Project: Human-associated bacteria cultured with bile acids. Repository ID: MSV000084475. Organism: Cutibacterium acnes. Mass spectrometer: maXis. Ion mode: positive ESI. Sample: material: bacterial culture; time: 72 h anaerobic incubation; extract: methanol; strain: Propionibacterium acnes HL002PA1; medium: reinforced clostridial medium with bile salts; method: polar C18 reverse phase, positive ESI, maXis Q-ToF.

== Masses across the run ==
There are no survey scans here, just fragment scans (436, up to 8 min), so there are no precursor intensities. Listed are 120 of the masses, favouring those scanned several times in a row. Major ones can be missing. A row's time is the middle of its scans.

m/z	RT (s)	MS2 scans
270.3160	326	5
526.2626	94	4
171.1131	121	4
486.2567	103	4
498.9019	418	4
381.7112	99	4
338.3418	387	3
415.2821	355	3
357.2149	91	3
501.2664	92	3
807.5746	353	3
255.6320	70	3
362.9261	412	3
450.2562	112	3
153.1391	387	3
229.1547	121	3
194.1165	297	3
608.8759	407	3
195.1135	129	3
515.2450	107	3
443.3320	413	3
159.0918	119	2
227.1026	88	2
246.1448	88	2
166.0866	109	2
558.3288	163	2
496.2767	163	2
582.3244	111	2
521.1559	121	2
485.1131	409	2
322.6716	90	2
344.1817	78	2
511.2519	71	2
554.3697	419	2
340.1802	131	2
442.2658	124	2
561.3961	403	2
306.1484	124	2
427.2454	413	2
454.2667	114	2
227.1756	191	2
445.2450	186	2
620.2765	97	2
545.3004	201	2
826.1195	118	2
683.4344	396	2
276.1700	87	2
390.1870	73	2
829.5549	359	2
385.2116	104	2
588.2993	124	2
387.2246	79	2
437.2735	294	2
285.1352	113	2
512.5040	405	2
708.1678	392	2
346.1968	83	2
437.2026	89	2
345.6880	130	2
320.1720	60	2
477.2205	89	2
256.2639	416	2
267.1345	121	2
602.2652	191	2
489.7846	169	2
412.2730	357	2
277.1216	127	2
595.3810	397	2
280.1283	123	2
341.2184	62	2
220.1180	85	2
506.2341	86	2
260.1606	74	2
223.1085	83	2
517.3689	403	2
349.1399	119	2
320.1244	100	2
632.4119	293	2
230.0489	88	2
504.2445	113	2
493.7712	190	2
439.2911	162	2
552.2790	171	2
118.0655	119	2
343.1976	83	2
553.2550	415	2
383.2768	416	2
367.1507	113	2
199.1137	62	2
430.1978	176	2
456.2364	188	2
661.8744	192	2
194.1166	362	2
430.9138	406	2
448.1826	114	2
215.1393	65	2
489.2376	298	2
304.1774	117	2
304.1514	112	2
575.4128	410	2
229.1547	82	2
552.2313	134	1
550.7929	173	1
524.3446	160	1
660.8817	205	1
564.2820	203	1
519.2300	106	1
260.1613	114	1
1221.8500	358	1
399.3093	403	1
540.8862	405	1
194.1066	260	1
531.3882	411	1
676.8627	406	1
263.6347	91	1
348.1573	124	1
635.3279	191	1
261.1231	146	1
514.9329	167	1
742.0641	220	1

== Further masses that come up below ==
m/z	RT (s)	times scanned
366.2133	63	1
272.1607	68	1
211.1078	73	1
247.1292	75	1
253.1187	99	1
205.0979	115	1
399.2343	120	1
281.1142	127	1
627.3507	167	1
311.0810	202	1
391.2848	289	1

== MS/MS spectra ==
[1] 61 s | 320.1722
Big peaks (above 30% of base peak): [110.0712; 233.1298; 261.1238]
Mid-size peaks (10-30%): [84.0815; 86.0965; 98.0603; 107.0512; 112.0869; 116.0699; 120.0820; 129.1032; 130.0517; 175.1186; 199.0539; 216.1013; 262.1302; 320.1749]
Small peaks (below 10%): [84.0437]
Tentatively N=C(N)NCCCC1NC(=O)C(Cc2ccc(O)cc2)NC1=O or a related isomer (C15H21N5O3, [M+H]+). (p = 0.62).
Peak assignments:
320.1749 = C15H22N5O3+ (precursor)
262.1302 = C12H16N5O2+ (loss of C3H6O)
261.1238 = C14H17N2O3+ (loss of CH5N3)
233.1298 = C13H17N2O2+ (loss of C2H5N3O)
216.1013 = C13H14NO2+
175.1186 = C6H15N4O2+
130.0517 = C8H6N2+•
129.1032 = C6H13N2O+
116.0699 = C5H10NO2+
112.0869 = C5H10N3+
110.0712 = C5H8N3+
98.0603 = C5H8NO+
86.0965 = C5H12N+
84.0815 = C5H10N+
84.0437 = C4H6NO+

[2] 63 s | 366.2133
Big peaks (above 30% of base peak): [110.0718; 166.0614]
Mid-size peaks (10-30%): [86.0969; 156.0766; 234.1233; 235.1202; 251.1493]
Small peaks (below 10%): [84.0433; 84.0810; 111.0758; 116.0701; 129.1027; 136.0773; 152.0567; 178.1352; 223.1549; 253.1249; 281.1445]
Tentatively CCC(C)C(N)C(=O)NC(Cc1cnc[nH]1)C(=O)N1CCCC1C(=O)O or a related isomer (C17H27N5O4, [M+H]+). (p = 0.52).
Peak assignments:
251.1493 = C12H19N4O2+
234.1233 = C12H16N3O2+
223.1549 = C11H19N4O+
166.0614 = C7H8N3O2+
156.0766 = C6H10N3O2+
152.0567 = C5H6N5O+
129.1027 = C6H13N2O+
116.0701 = C5H10NO2+
110.0718 = C5H8N3+
86.0969 = C5H12N+
84.0810 = C5H10N+

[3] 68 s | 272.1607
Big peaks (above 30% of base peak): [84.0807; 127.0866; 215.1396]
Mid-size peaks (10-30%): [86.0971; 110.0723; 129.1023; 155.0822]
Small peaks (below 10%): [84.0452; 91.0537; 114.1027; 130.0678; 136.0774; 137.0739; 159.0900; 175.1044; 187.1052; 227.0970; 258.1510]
Tentatively Gly-Pro-Val, CC(C)C(NC(=O)C1CCCN1C(=O)CN)C(=O)O or a related isomer (C12H21N3O4, [M+H]+). (p = 0.63).
Peak assignments:
215.1396 = C10H19N2O3+ (loss of C2H3NO)
155.0822 = C7H11N2O2+
129.1023 = C6H13N2O+
127.0866 = C6H11N2O+
114.1027 = C5H12N3+
110.0723 = C5H8N3+
91.0537 = C7H7+
86.0971 = C5H12N+
84.0807 = C5H10N+
84.0452 = C4H6NO+

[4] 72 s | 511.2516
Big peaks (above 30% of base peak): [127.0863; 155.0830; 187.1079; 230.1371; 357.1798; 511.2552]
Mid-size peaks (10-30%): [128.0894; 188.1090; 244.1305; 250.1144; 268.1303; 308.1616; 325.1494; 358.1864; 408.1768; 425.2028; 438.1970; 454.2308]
Tentatively CC(NC(=O)C1CCCN1C(=O)CNC(=O)C1CC(O)CN1C(=O)C1CCCN1C(=O)CN)C(=O)O or a related isomer (C22H34N6O8, [M+H]+). (p = 0.67).
Peak assignments:
511.2552 = C22H35N6O8+ (precursor)
454.2308 = C20H32N5O7+ (loss of C2H3NO)
438.1970 = C19H28N5O7+ (loss of C3H7NO)
425.2028 = C19H29N4O7+ (loss of C3H6N2O)
408.1768 = C19H26N3O7+
325.1494 = C14H21N4O5+
308.1616 = C15H22N3O4+
268.1303 = C12H18N3O4+
250.1144 = C7H16N5O5+
187.1079 = C8H15N2O3+
127.0863 = C6H11N2O+

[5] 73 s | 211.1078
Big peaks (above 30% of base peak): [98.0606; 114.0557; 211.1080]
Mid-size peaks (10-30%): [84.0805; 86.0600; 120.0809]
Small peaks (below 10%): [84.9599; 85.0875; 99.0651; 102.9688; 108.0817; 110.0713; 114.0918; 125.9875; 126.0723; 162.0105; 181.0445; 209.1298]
Tentatively Cyclic-Pro-hyp, O=C1C2CC(O)CN2C(=O)C2CCCN12 or a related isomer (C10H14N2O3, [M+H]+). (p = 0.59). Likely class: Carboxylic acids and derivatives.
Peak assignments:
211.1080 = C10H15N2O3+ (precursor)
120.0809 = C8H10N+ (loss of C2H5NO3)
114.0918 = C6H12NO+ (loss of C4H3NO2)
114.0557 = C5H8NO2+ (loss of C5H7NO)
108.0817 = C7H10N+
98.0606 = C5H8NO+
86.0600 = C4H8NO+
84.0805 = C5H10N+

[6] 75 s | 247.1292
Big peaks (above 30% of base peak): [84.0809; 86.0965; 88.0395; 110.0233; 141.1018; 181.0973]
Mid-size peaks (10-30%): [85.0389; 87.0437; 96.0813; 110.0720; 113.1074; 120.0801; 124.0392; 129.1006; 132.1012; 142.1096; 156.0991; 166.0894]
[M+H]+ of C10H18N2O5; probably aspartylleucine, CC(C)CC(NC(=O)C(N)CC(=O)O)C(=O)O or a near isomer. (p = 0.78). Likely class: Carboxylic acids and derivatives.
Peak assignments:
181.0973 = C9H13N2O2+
141.1018 = C7H13N2O+
132.1012 = C6H14NO2+
124.0392 = C6H6NO2+
120.0801 = C8H10N+
113.1074 = C6H13N2+
110.0233 = C5H4NO2+
96.0813 = C6H10N+
88.0395 = C3H6NO2+
87.0437 = C4H7O2+
86.0965 = C5H12N+
85.0389 = C3H5N2O+
84.0809 = C5H10N+
Chance of each structure for C10H18N2O5 [M+H]+:
aspartylleucine, CC(C)CC(NC(=O)C(N)CC(=O)O)C(=O)O (36%)
Asp-Ile, CCC(C)C(NC(=O)C(N)CC(=O)O)C(=O)O (4%)
not listed (60%)

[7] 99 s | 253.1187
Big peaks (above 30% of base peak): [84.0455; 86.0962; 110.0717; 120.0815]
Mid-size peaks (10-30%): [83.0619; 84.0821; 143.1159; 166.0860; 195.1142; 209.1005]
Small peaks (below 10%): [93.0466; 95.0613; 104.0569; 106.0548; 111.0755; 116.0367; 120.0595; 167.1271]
Tentatively Ser-phe, NC(CO)C(=O)NC(Cc1ccccc1)C(=O)O or a related isomer (C12H16N2O4, [M+H]+). (p = 0.68). Likely class: Carboxylic acids and derivatives.
Peak assignments:
166.0860 = C9H12NO2+ (loss of C3H5NO2)
120.0815 = C8H10N+
95.0613 = C5H7N2+
86.0962 = C5H12N+
Chance of each structure for C12H16N2O4 [M+H]+:
Ser-phe, NC(CO)C(=O)NC(Cc1ccccc1)C(=O)O (27%)
H-Phe-Ser-OH, NC(Cc1ccccc1)C(=O)NC(CO)C(=O)O (5%)
not listed (68%)

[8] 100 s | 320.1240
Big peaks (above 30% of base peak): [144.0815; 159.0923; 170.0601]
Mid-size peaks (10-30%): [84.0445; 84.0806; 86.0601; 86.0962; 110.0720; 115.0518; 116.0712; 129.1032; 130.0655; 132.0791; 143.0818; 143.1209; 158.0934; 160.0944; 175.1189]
Tentatively Tryptophyl-Aspartate, NC(Cc1c[nH]c2ccccc12)C(=O)NC(CC(=O)O)C(=O)O or a related isomer (C15H17N3O5, [M+H]+). (p = 0.70). Likely class: Carboxylic acids and derivatives.
Peak assignments:
170.0601 = C11H8NO+
159.0923 = C10H11N2+
158.0934 = C6H12N3O2+
144.0815 = C10H10N+
143.0818 = C6H11N2O2+
130.0655 = C9H8N+
129.1032 = C6H13N2O+
116.0712 = C5H10NO2+
110.0720 = C5H8N3+
86.0962 = C5H12N+
86.0601 = C4H8NO+
84.0806 = C5H10N+
84.0445 = C4H6NO+

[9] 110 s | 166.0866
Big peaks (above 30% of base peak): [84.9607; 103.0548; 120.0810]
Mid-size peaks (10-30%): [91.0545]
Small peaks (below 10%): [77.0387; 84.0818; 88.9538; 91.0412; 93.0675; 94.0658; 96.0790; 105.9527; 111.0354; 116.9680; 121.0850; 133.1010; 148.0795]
[M+H]+ of C9H11NO2, probably Phenylalanine, NC(Cc1ccccc1)C(=O)O. A better scan would help confirm this. (p = 0.82).
Peak assignments:
120.0810 = C8H10N+ phenylalanine immonium
103.0548 = C8H7+ (loss of CH5NO2)
94.0658 = C6H8N+ (loss of C3H4O2)
91.0545 = C7H7+ benzyl/tropylium
Chance of each structure for C9H11NO2 [M+H]+:
Phenylalanine, NC(Cc1ccccc1)C(=O)O (82%)
not listed (18%)

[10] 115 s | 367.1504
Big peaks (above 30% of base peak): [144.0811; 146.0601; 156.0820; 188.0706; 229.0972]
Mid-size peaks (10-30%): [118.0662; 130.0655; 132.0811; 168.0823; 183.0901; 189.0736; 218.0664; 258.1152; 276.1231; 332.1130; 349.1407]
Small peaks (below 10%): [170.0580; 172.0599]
Level 3: C17H22N2O7 | [M+H]+ | 1-beta-D-Glucopyranosyl-L-tryptophan or isomer | NC(Cc1cn(C2OC(CO)C(O)C(O)C2O)c2ccccc12)C(=O)O. Class: Nucleoside and nucleotide analogues.
Peak assignments:
332.1130 = C17H18NO6+ (loss of H2O + NH3)
276.1231 = C15H18NO4+ (loss of C2H5NO3)
229.0972 = C13H13N2O2+
218.0664 = C8H12NO6+
188.0706 = C11H10NO2+
183.0901 = C9H13NO3+•
172.0599 = C7H10NO4+
146.0601 = C9H8NO+
144.0811 = C10H10N+
132.0811 = C9H10N+
130.0655 = C9H8N+
118.0662 = C8H8N+

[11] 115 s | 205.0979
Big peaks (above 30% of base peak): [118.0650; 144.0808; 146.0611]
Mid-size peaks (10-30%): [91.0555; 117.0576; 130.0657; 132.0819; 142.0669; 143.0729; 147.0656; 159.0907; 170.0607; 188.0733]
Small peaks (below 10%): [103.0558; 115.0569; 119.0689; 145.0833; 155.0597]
Neutral formula C11H12N2O2 ([M+H]+); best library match Tryptophan, SMILES C(N)(Cc1c[nH]c2ccccc12)C(=O)O. Class: Indoles and derivatives.
Peak assignments:
170.0607 = C11H8NO+ (loss of H2O + NH3)
146.0611 = C9H8NO+ (loss of C2H5NO)
144.0808 = C10H10N+ (loss of CH3NO2)
143.0729 = C10H9N+•
130.0657 = C9H8N+ indolylmethyl (quinolinium)
118.0650 = C8H8N+ (piece *c1c[nH]c2ccccc12)
117.0576 = C8H7N+•

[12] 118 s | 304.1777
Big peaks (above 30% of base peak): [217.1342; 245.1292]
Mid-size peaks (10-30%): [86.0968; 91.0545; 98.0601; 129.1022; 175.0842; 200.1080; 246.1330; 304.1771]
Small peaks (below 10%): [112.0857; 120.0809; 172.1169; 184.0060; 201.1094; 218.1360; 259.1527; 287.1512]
[M+H]+ of C15H21N5O2; probably N=C(N)NCCCC1NC(=O)C(Cc2ccccc2)NC1=O or a near isomer. (p = 0.74). Likely class: Carboxylic acids and derivatives.
Peak assignments:
304.1771 = C15H22N5O2+ (precursor)
287.1512 = C15H19N4O2+ (loss of NH3)
245.1292 = C14H17N2O2+ (loss of CH5N3)
217.1342 = C13H17N2O+ (loss of C2H5N3O)
200.1080 = C13H14NO+
129.1022 = C6H13N2O+
120.0809 = C8H10N+
98.0601 = C5H8NO+
91.0545 = C7H7+
86.0968 = C5H12N+

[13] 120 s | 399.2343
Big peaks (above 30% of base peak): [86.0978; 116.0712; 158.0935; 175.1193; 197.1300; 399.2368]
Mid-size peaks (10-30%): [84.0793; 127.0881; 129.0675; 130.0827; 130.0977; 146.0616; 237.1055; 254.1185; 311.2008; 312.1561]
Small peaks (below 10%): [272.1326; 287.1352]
Tentatively Pyroglutamylisoleucylarginine, CCC(C)C(NC(=O)C1CCC(=O)N1)C(=O)NC(CCCN=C(N)N)C(=O)O or a related isomer (C17H30N6O5, [M+H]+). (p = 0.58).
Peak assignments:
399.2368 = C17H31N6O5+ (precursor)
312.1561 = C14H22N3O5+ (loss of C3H9N3)
287.1352 = C11H19N4O5+
175.1193 = C6H15N4O2+
130.0977 = C5H12N3O+
116.0712 = C5H10NO2+
Chance of each structure for C17H30N6O5 [M+H]+:
Pyroglutamylisoleucylarginine, CCC(C)C(NC(=O)C1CCC(=O)N1)C(=O)NC(CCCN=C(N)N)C(=O)O (20%)
CC(C)CC(NC(=O)C1CCC(=O)N1)C(=O)NC(CCCN=C(N)N)C(=O)O (4%)
not listed (76%)

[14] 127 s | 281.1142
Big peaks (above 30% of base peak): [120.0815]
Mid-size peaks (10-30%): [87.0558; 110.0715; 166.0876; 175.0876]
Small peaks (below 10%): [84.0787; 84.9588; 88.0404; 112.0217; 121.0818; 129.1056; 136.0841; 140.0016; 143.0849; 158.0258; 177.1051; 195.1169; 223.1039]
Tentatively Asp-Phe, NC(CC(=O)O)C(=O)NC(Cc1ccccc1)C(=O)O or a related isomer (C13H16N2O5, [M+H]+). (p = 0.56). Likely class: Carboxylic acids and derivatives.
Peak assignments:
175.0876 = C10H11N2O+
143.0849 = C11H11+
120.0815 = C8H10N+
87.0558 = C3H7N2O+

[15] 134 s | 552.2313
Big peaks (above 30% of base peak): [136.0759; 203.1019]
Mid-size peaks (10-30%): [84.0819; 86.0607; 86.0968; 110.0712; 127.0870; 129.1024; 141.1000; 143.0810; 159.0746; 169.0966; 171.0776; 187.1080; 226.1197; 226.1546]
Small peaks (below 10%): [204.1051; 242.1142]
Tentatively CC(NC(=O)C(N)CC(=O)O)C(=O)NC(Cc1ccc(O)cc1)C(=O)N1CCCC1C(=O)NC(CO)C(=O)O or a related isomer (C24H33N5O10, [M+H]+). (p = 0.50). Likely class: Polypeptides.
Peak assignments:
242.1142 = C10H16N3O4+
226.1546 = C11H20N3O2+
226.1197 = C10H16N3O3+
203.1019 = C8H15N2O4+
187.1080 = C8H15N2O3+
169.0966 = C8H13N2O2+
143.0810 = C6H11N2O2+
136.0759 = C8H10NO+
129.1024 = C6H13N2O+
127.0870 = C6H11N2O+
110.0712 = C5H8N3+
86.0968 = C5H12N+
86.0607 = C4H8NO+
Chance of each structure for C24H33N5O10 [M+H]+:
CC(NC(=O)C(N)CC(=O)O)C(=O)NC(Cc1ccc(O)cc1)C(=O)N1CCCC1C(=O)NC(CO)C(=O)O (7%)
NCC(=O)NC(CCC(=O)O)C(=O)NC(Cc1ccc(O)cc1)C(=O)N1CCCC1C(=O)NC(CO)C(=O)O (in silico) (3%)
not listed (90%)

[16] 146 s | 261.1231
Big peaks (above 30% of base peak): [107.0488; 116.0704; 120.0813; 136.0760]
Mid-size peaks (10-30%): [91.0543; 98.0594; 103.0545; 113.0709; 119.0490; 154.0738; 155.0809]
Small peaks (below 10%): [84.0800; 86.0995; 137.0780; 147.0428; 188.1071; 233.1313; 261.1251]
[M+H]+ of C14H16N2O3; probably cyclo(tyrosyl-prolyl), O=C1NC(Cc2ccc(O)cc2)C(=O)N2CCCC12 or a near isomer. (p = 0.86). Likely class: Carboxylic acids and derivatives.
Peak assignments:
261.1251 = C14H17N2O3+ (precursor)
155.0809 = C7H11N2O2+
154.0738 = C7H10N2O2+•
136.0760 = C8H10NO+
120.0813 = C8H10N+
119.0490 = C8H7O+
116.0704 = C5H10NO2+
113.0709 = C5H9N2O+
107.0488 = C7H7O+
103.0545 = C8H7+
98.0594 = C5H8NO+
91.0543 = C7H7+
84.0800 = C5H10N+

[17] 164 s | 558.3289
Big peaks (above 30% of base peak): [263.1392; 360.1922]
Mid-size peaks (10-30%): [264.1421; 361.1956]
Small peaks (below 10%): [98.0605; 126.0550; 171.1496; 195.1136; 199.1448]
[M+H]+ of C29H43N5O6; probably CC(C)C(N)C(=O)NC(C(=O)N1CCCC1C(=O)N1CCCC1C(=O)NC(Cc1ccccc1)C(=O)O)C(C)C or a near isomer. (p = 0.78). Likely class: Polypeptides.
Peak assignments:
360.1922 = C19H26N3O4+
263.1392 = C14H19N2O3+
195.1136 = C10H15N2O2+
171.1496 = C9H19N2O+
126.0550 = C6H8NO2+

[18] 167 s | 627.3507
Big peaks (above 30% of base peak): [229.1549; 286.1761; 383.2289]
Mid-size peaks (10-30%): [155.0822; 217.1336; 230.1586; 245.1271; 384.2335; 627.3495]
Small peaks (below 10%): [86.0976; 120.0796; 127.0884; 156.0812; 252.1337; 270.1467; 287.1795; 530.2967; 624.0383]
[M+H]+ of C32H46N6O7; probably Isoleucine, L-prolyl-phenylalanyl-prolylglycyl-prolyl-, CCC(C)C(NC(=O)C1CCCN1C(=O)CNC(=O)C1CCCN1C(=O)C(Cc1ccccc1)NC(=O)C1CCCN1)C(=O)O or a near isomer. (p = 0.70). Likely class: Polypeptides.
Peak assignments:
627.3495 = C32H47N6O7+ (precursor)
530.2967 = C27H40N5O6+ (loss of C5H7NO)
383.2289 = C18H31N4O5+
286.1761 = C13H24N3O4+
252.1337 = C12H18N3O3+
229.1549 = C11H21N2O3+
217.1336 = C13H17N2O+
156.0812 = C11H10N+
155.0822 = C7H11N2O2+

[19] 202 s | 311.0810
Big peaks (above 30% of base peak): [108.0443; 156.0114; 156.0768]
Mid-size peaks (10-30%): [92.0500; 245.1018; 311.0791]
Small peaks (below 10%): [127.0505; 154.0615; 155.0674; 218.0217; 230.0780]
[M+H]+ of C12H14N4O4S, probably Sulfadimethoxine, COc1cc(NS(=O)(=O)c2ccc(N)cc2)nc(OC)n1. (p = 0.78). Likely class: Benzene and substituted derivatives.
Peak assignments:
311.0791 = C12H15N4O4S+ (precursor)
156.0768 = C6H10N3O2+ (piece *Nc1cc(OC)nc(OC)n1)
156.0114 = C6H6NO2S+ (piece *S(=O)(=O)c1ccc(N)cc1)
154.0615 = C6H8N3O2+ (piece *Nc1cc(OC)nc(OC)n1)
108.0443 = C6H6NO+
92.0500 = C6H6N+ (piece *c1ccc(N)cc1)
Chance of each structure for C12H14N4O4S [M+H]+:
Sulfadimethoxine, COc1cc(NS(=O)(=O)c2ccc(N)cc2)nc(OC)n1 (78%)
sulphamoprine, COc1cc(OC)nc(NS(=O)(=O)c2ccc(N)cc2)n1 (9%)
Sulfadoxine, COc1ncnc(NS(=O)(=O)c2ccc(N)cc2)c1OC (5%)
not listed (8%)

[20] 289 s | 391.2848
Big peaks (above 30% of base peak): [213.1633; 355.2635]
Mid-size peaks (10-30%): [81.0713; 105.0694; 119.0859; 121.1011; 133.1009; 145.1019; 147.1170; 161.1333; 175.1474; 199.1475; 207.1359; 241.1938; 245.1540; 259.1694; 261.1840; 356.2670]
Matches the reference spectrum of cholic acid. Formula C24H40O5, ion [M+H-H2O]+, structure CC(CCC(=O)O)C1CCC2C3C(O)CC4CC(O)CCC4(C)C3CC(O)C12C. The isomer 1,3,12-Trihydroxycholan-24-oic acid (CC(CCC(=O)O)C1CCC2C3CCC4CC(O)CC(O)C4(C)C3CC(O)C12C) fits about as well. (Lipids and lipid-like molecules / Steroids and steroid derivatives).
Peak assignments:
355.2635 = C24H35O2+ (loss of 2 H2O)
261.1840 = C17H25O2+
259.1694 = C17H23O2+
245.1540 = C16H21O2+
241.1938 = C18H25+
213.1633 = C16H21+
199.1475 = C15H19+
175.1474 = C13H19+
161.1333 = C12H17+
147.1170 = C11H15+
145.1019 = C11H13+
133.1009 = C10H13+
121.1011 = C9H13+
119.0859 = C9H11+
105.0694 = C8H9+

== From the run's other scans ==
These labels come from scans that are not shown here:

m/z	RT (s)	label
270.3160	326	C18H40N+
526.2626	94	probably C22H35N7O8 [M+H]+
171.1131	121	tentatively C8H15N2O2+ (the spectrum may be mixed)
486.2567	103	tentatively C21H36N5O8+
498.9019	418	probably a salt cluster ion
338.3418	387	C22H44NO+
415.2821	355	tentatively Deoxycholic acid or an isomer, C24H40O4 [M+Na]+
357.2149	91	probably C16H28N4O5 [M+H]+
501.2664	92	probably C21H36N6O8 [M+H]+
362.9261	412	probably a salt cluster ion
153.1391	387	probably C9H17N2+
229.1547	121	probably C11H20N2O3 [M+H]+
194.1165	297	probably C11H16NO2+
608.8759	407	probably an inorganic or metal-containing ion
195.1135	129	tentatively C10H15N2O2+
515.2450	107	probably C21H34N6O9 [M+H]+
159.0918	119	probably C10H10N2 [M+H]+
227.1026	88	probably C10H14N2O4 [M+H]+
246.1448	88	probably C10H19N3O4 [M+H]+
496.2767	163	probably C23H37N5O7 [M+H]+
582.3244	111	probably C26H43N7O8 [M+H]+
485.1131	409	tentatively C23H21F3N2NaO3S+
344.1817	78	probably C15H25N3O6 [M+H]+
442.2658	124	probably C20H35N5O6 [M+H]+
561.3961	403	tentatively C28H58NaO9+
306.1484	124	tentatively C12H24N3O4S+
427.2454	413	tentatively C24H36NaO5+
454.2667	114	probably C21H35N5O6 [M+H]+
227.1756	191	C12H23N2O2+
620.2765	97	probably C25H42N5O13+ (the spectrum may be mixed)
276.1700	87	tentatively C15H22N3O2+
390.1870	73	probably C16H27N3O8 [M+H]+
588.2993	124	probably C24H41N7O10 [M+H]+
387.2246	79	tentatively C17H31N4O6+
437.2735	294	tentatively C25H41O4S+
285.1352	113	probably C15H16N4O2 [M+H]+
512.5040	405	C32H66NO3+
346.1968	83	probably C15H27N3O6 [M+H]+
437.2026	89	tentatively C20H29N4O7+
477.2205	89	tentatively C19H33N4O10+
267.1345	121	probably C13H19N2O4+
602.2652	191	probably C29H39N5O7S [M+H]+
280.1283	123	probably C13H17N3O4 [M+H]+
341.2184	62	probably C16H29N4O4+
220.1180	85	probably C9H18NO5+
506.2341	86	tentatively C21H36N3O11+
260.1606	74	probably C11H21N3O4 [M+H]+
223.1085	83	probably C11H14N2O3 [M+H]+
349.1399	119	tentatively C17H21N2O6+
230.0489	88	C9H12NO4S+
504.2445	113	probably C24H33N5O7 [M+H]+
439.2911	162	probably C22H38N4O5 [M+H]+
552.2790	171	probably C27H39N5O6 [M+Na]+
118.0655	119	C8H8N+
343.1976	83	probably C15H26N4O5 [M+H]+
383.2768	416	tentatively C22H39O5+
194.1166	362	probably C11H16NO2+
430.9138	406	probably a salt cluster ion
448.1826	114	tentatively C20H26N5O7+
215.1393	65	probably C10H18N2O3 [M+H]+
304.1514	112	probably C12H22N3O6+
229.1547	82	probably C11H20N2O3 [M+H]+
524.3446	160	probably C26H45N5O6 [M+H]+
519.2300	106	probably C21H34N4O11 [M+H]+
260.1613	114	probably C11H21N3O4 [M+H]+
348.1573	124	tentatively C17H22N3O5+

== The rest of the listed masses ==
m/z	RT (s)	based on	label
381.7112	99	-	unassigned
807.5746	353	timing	probably [2M+Na]+ of the molecule that gives 415.2821 (tentatively Deoxycholic acid or an isomer)
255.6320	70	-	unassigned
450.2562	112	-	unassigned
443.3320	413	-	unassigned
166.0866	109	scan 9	likely Phenylalanine, C9H11NO2 [M+H]+
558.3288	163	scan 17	likely CC(C)C(N)C(=O)NC(C(=O)N1CCCC1C(=O)N1CCCC1C(=O)NC(Cc1ccccc1)C(=O)O)C(C)C or an isomer, C29H43N5O6 [M+H]+
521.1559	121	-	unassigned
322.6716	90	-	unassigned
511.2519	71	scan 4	tentatively CC(NC(=O)C1CCCN1C(=O)CNC(=O)C1CC(O)CN1C(=O)C1CCCN1C(=O)CN)C(=O)O or an isomer, C22H34N6O8 [M+H]+
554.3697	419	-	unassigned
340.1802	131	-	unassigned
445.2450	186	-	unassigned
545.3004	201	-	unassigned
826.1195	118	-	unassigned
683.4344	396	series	probably an ethoxylated polymer, one of a series 44.026 Da apart in neutral mass
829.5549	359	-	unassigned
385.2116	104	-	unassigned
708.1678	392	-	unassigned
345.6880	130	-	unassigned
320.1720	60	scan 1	tentatively N=C(N)NCCCC1NC(=O)C(Cc2ccc(O)cc2)NC1=O or an isomer, C15H21N5O3 [M+H]+
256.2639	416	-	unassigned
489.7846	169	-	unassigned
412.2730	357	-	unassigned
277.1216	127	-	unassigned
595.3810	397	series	probably an ethoxylated polymer, one of a series 44.026 Da apart in neutral mass
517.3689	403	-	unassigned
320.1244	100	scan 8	tentatively Tryptophyl-Aspartate or an isomer, C15H17N3O5 [M+H]+
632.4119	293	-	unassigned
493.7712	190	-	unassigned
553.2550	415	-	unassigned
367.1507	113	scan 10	tentatively 1-beta-D-Glucopyranosyl-L-tryptophan or an isomer, C17H22N2O7 [M+H]+
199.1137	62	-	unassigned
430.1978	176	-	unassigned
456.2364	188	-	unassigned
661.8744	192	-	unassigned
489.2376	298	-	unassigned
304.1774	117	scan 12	likely N=C(N)NCCCC1NC(=O)C(Cc2ccccc2)NC1=O or an isomer, C15H21N5O2 [M+H]+
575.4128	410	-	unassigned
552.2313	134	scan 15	tentatively CC(NC(=O)C(N)CC(=O)O)C(=O)NC(Cc1ccc(O)cc1)C(=O)N1CCCC1C(=O)NC(CO)C(=O)O or an isomer, C24H33N5O10 [M+H]+
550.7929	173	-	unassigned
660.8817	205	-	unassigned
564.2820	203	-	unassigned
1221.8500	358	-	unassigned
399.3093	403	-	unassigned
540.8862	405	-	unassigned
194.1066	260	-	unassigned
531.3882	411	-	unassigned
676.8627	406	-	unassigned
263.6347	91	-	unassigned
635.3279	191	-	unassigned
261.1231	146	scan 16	likely cyclo(tyrosyl-prolyl) or an isomer, C14H16N2O3 [M+H]+
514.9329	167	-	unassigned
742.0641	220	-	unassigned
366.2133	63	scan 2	tentatively CCC(C)C(N)C(=O)NC(Cc1cnc[nH]1)C(=O)N1CCCC1C(=O)O or an isomer, C17H27N5O4 [M+H]+
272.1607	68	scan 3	tentatively Gly-Pro-Val or an isomer, C12H21N3O4 [M+H]+
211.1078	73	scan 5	tentatively Cyclic-Pro-hyp or an isomer, C10H14N2O3 [M+H]+
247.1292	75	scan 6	likely aspartylleucine or an isomer, C10H18N2O5 [M+H]+
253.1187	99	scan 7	tentatively Ser-phe or an isomer, C12H16N2O4 [M+H]+
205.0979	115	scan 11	putatively Tryptophan, C11H12N2O2 [M+H]+
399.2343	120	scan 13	tentatively Pyroglutamylisoleucylarginine or an isomer, C17H30N6O5 [M+H]+
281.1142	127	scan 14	tentatively Asp-Phe or an isomer, C13H16N2O5 [M+H]+
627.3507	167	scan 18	likely Isoleucine, L-prolyl-phenylalanyl-prolylglycyl-prolyl- or an isomer, C32H46N6O7 [M+H]+
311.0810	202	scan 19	likely Sulfadimethoxine, C12H14N4O4S [M+H]+, often an added standard
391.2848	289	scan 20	putatively cholic acid or an isomer, C24H40O5 [M+H-H2O]+

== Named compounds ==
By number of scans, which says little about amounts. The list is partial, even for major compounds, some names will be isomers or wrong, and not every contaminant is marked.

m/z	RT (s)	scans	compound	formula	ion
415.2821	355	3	tentatively Deoxycholic acid or an isomer	C24H40O4	[M+Na]+
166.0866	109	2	likely Phenylalanine	C9H11NO2	[M+H]+
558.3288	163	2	likely CC(C)C(N)C(=O)NC(C(=O)N1CCCC1C(=O)N1CCCC1C(=O)NC(Cc1ccccc1)C(=O)O)C(C)C or an isomer	C29H43N5O6	[M+H]+
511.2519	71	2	tentatively CC(NC(=O)C1CCCN1C(=O)CNC(=O)C1CC(O)CN1C(=O)C1CCCN1C(=O)CN)C(=O)O or an isomer	C22H34N6O8	[M+H]+
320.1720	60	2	tentatively N=C(N)NCCCC1NC(=O)C(Cc2ccc(O)cc2)NC1=O or an isomer	C15H21N5O3	[M+H]+
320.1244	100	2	tentatively Tryptophyl-Aspartate or an isomer	C15H17N3O5	[M+H]+
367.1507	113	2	tentatively 1-beta-D-Glucopyranosyl-L-tryptophan or an isomer	C17H22N2O7	[M+H]+
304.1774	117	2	likely N=C(N)NCCCC1NC(=O)C(Cc2ccccc2)NC1=O or an isomer	C15H21N5O2	[M+H]+
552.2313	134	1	tentatively CC(NC(=O)C(N)CC(=O)O)C(=O)NC(Cc1ccc(O)cc1)C(=O)N1CCCC1C(=O)NC(CO)C(=O)O or an isomer	C24H33N5O10	[M+H]+
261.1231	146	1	likely cyclo(tyrosyl-prolyl) or an isomer	C14H16N2O3	[M+H]+
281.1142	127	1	tentatively Asp-Phe or an isomer	C13H16N2O5	[M+H]+
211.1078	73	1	tentatively Cyclic-Pro-hyp or an isomer	C10H14N2O3	[M+H]+
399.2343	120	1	tentatively Pyroglutamylisoleucylarginine or an isomer	C17H30N6O5	[M+H]+
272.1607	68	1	tentatively Gly-Pro-Val or an isomer	C12H21N3O4	[M+H]+
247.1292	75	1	likely aspartylleucine or an isomer	C10H18N2O5	[M+H]+
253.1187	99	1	tentatively Ser-phe or an isomer	C12H16N2O4	[M+H]+
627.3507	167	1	likely Isoleucine, L-prolyl-phenylalanyl-prolylglycyl-prolyl- or an isomer	C32H46N6O7	[M+H]+
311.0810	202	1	likely Sulfadimethoxine, often an added standard	C12H14N4O4S	[M+H]+
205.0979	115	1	putatively Tryptophan	C11H12N2O2	[M+H]+
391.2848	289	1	putatively cholic acid or an isomer	C24H40O5	[M+H-H2O]+
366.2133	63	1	tentatively CCC(C)C(N)C(=O)NC(Cc1cnc[nH]1)C(=O)N1CCCC1C(=O)O or an isomer	C17H27N5O4	[M+H]+